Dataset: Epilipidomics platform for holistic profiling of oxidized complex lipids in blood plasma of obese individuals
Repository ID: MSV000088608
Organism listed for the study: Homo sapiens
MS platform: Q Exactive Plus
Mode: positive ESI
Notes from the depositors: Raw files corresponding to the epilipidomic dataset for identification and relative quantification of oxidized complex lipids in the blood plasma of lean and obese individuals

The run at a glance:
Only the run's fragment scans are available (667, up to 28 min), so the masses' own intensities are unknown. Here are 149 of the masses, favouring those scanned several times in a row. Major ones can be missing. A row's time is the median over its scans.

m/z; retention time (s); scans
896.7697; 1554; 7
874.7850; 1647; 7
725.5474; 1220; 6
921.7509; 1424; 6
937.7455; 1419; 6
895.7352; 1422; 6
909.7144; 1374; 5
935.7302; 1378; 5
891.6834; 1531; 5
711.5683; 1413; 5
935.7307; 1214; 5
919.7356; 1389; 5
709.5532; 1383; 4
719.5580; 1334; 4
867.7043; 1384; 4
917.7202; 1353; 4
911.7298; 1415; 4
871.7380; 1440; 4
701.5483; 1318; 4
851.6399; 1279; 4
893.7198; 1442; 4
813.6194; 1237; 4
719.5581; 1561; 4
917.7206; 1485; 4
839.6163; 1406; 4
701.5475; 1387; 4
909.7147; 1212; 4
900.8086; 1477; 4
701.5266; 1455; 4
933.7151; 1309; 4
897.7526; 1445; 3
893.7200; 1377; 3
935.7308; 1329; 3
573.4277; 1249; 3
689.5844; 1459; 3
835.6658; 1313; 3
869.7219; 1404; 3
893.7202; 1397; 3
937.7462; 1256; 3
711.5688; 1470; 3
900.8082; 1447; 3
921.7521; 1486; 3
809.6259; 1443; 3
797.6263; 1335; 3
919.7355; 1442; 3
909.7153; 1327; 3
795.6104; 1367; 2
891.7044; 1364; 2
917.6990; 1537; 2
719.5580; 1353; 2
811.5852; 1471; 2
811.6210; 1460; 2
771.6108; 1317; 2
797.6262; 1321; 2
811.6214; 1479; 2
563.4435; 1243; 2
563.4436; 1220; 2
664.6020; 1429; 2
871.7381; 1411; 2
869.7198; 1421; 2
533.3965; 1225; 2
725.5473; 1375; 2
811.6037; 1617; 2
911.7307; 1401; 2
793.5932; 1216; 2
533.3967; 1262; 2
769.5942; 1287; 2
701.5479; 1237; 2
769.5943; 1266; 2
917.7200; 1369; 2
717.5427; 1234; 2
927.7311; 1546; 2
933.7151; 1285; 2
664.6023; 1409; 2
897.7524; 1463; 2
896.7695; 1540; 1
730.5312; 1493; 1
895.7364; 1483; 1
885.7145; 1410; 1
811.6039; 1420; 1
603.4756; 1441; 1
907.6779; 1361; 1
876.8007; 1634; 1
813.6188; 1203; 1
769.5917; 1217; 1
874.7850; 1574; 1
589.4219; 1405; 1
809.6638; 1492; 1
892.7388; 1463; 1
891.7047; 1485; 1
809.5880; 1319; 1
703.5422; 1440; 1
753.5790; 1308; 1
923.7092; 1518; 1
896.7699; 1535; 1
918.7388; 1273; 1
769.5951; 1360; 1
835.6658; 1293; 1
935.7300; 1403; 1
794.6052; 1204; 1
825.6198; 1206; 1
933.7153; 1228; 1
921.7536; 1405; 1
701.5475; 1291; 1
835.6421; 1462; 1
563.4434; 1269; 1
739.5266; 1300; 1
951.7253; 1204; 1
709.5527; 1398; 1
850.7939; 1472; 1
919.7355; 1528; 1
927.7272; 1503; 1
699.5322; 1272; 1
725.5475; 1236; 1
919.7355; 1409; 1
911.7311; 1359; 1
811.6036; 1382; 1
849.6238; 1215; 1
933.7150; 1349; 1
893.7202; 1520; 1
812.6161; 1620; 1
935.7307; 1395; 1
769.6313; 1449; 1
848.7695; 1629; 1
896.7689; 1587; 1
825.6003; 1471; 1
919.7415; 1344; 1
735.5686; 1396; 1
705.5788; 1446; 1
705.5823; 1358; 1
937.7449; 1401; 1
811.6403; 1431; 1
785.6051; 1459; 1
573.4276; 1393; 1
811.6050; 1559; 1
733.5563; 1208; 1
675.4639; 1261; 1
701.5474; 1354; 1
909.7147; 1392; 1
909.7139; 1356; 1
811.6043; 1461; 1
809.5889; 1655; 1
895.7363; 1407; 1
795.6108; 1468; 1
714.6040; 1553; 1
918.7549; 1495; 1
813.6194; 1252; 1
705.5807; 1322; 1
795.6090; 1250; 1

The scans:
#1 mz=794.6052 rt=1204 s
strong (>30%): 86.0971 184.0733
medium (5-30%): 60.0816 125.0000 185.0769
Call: Fragment formulas: 86.0971 C5H12N+, 60.0816 C3H10N+. C46H85NO7P+; most likely C46H84NO7P as [M+H]+. No structure assigned. Confidence 0.96.

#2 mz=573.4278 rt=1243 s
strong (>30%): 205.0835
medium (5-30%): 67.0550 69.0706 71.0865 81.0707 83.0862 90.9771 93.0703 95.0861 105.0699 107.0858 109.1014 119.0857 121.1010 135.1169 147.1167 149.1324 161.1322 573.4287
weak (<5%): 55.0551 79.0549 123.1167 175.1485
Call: Assigned ions: 205.0835 C10H14NaO3+, 161.1322 C12H17+, 109.1014 C8H13+, 95.0861 C7H11+, 81.0707 C6H9+, 69.0706 C5H9+. C37H58NaO3+; most likely C37H58O3 as [M+Na]+. No structure assigned. Confidence 0.86.

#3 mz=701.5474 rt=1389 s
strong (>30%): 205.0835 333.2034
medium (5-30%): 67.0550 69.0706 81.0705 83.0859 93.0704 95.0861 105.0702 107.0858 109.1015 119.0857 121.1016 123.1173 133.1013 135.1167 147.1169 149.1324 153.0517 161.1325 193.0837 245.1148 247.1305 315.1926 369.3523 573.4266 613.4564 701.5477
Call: C45H74NaO4+; most likely C45H74O4 as [M+Na]+. No structure assigned. Another ion of the same compound would help confirm this. Confidence 0.79.

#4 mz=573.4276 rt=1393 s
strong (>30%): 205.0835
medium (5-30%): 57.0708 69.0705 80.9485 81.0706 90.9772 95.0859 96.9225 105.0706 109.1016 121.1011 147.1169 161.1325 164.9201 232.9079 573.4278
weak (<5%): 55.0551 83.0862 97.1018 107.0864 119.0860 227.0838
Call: Peaks explained: 205.0835 C10H14NaO3+, 161.1325 C12H17+, 109.1016 C8H13+, 95.0859 C7H11+, 81.0706 C6H9+, 57.0708 C4H9+. C37H58NaO3+; most likely C37H58O3 as [M+Na]+. No structure assigned. Confidence 0.84.

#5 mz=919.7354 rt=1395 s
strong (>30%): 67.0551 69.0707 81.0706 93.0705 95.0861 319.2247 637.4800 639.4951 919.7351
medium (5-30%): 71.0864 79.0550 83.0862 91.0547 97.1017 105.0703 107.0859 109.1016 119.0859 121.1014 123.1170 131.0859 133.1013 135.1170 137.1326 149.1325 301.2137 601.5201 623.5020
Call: Assigned product ions: 81.0706 C6H9+, 67.0551 C5H7+. C57H100NaO7+; most likely C57H100O7 as [M+Na]+. No structure assigned. Confidence 0.75.

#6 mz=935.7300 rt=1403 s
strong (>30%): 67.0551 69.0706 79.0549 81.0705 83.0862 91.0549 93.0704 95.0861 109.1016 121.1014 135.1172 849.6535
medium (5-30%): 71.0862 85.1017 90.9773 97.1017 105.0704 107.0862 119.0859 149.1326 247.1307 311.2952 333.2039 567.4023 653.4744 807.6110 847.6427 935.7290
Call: C57H100NaO8+; most likely C57H100O8 as [M+Na]+. No structure assigned. This scan alone may not settle the call. Confidence 0.75.

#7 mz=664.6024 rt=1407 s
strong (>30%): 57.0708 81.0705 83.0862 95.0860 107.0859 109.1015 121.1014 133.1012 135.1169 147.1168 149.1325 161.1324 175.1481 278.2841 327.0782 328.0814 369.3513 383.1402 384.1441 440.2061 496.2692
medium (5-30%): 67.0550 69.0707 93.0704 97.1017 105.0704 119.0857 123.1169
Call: Assigned product ions: 161.1324 C12H17+, 109.1015 C8H13+, 95.0860 C7H11+, 81.0705 C6H9+. CE 18:3, C45H74O2, [M+NH4]+; cholesteryl ester by its class-specific fragments. The chain is known only by its carbons and double bonds.

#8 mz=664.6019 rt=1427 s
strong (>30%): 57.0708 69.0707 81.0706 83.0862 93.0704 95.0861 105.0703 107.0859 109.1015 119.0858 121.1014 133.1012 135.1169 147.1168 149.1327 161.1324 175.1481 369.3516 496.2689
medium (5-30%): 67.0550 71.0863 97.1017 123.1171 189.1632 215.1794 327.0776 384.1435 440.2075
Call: Fragment formulas: 161.1324 C12H17+, 109.1015 C8H13+, 95.0861 C7H11+. [M+NH4]+ of CE 18:3, C45H74O2 (rule-based lipid annotation). The chain is known only by its carbons and double bonds.

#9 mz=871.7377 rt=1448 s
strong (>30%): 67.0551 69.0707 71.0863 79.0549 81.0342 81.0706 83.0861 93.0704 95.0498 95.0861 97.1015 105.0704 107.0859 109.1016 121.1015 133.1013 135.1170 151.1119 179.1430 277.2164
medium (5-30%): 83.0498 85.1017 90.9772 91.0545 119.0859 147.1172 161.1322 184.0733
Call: C55H99O7+; most likely C55H98O7 as [M+H]+. No structure assigned. This scan alone may not settle the call. Confidence 0.85.

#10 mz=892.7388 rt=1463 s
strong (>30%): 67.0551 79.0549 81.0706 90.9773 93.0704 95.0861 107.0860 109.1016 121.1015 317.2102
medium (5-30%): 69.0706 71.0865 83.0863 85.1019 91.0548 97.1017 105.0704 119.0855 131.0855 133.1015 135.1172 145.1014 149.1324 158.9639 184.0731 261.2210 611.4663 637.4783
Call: C57H98NO6+; most likely C57H94O6 as [M+NH4]+. No structure assigned. Confidence 0.95. Class: Glycerolipids.

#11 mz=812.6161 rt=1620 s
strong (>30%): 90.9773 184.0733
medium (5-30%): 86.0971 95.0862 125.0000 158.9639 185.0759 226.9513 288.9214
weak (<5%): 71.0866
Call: Level 3: PC 38:3 | C46H86NO8P | [M+H]+. Sum composition; the individual chains are not resolved.

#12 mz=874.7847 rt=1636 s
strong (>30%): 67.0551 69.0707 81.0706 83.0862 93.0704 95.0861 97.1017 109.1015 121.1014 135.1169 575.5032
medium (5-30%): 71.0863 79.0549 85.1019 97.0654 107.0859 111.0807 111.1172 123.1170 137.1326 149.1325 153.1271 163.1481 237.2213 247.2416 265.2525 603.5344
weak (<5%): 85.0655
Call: Assigned ions: 97.1017 C7H13+, 95.0861 C7H11+, 83.0862 C6H11+, 81.0706 C6H9+, 69.0707 C5H9+, 67.0551 C5H7+. [M+NH4]+ of TG 52:3, C55H100O6 (rule-based lipid annotation).

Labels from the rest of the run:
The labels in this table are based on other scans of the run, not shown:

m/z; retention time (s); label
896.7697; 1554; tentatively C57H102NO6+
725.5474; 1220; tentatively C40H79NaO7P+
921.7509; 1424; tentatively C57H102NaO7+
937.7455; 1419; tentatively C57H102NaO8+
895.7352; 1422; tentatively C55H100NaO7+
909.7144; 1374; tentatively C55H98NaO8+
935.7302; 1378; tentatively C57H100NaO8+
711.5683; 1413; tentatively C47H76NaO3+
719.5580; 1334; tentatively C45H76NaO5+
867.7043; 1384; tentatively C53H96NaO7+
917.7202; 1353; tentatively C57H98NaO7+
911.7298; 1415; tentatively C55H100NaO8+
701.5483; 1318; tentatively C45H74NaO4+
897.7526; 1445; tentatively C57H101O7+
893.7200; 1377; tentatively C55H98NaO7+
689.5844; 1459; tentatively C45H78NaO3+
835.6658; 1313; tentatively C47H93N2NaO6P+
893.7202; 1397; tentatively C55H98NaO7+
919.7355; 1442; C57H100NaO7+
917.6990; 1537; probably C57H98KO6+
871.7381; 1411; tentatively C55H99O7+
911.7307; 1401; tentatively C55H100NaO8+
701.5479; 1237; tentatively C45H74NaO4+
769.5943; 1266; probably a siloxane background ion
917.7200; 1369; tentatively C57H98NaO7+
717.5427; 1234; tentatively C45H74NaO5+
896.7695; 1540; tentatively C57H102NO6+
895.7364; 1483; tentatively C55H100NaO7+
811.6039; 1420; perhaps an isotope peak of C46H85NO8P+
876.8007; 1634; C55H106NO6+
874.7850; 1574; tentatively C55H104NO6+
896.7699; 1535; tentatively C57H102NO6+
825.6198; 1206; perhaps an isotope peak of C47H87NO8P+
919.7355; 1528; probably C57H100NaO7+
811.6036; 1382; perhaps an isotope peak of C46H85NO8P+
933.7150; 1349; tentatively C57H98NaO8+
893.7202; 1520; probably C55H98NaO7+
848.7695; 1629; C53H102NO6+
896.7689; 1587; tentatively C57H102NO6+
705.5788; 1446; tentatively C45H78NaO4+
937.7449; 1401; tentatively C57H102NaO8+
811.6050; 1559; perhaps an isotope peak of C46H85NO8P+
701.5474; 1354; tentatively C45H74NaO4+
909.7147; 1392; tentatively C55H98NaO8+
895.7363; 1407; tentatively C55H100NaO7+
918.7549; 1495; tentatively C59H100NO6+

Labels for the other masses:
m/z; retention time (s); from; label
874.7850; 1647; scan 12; TG 52:3, C55H100O6 [M+NH4]+
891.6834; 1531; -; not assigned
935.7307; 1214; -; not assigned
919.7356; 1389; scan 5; probably C57H100O7 [M+Na]+
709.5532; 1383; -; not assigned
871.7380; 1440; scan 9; probably C55H98O7 [M+H]+
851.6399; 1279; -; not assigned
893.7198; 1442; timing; probably [M+Na]+ of the molecule that gives 871.7380 (C55H98O7)
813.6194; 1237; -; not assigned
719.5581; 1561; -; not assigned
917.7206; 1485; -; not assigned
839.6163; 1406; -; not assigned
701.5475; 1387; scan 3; probably C45H74O4 [M+Na]+
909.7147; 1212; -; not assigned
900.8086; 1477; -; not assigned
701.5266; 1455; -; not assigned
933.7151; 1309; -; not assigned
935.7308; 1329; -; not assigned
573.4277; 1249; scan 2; probably C37H58O3 [M+Na]+
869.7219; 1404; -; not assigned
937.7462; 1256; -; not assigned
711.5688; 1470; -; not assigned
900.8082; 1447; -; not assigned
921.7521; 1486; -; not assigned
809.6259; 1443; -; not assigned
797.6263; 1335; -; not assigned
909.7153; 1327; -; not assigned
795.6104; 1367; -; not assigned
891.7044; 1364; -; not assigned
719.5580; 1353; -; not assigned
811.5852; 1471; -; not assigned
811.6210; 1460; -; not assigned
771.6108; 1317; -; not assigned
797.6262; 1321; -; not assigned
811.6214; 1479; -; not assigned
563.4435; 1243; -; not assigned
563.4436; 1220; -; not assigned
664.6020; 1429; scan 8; CE 18:3, C45H74O2 [M+NH4]+
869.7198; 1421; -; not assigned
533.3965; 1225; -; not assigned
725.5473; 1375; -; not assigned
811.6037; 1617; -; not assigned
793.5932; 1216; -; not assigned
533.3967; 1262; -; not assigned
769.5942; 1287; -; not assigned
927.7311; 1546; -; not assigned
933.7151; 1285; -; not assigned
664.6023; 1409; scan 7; CE 18:3, C45H74O2 [M+NH4]+
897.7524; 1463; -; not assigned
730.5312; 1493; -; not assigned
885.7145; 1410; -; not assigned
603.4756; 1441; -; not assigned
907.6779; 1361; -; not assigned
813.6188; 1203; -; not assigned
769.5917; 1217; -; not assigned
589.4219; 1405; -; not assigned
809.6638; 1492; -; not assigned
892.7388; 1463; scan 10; probably C57H94O6 [M+NH4]+
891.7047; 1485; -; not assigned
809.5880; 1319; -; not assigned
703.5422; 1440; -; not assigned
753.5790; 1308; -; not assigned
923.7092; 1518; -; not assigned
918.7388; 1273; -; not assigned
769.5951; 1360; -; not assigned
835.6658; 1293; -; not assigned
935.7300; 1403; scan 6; probably C57H100O8 [M+Na]+
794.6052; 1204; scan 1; probably C46H84NO7P [M+H]+
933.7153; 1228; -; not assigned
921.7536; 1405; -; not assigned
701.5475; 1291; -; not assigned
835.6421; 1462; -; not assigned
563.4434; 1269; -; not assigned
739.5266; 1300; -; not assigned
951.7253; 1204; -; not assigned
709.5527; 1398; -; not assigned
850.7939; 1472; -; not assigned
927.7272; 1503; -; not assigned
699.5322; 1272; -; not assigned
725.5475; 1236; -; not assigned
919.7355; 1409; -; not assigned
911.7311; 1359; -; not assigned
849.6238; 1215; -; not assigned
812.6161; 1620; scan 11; PC 38:3, C46H86NO8P [M+H]+
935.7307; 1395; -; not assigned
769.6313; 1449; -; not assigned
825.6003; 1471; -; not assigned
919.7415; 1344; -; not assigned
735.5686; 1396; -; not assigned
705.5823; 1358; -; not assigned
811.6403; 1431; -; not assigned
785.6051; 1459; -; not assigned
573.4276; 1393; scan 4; probably C37H58O3 [M+Na]+
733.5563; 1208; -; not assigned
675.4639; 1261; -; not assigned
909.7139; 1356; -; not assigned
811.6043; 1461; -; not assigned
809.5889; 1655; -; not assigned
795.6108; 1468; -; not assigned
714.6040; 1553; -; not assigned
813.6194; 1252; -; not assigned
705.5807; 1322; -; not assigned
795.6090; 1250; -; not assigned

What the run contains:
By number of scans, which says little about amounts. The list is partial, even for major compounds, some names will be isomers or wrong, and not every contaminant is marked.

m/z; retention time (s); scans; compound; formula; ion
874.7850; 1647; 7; TG 52:3; C55H100O6; [M+NH4]+
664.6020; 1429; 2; CE 18:3; C45H74O2; [M+NH4]+
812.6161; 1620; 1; PC 38:3; C46H86NO8P; [M+H]+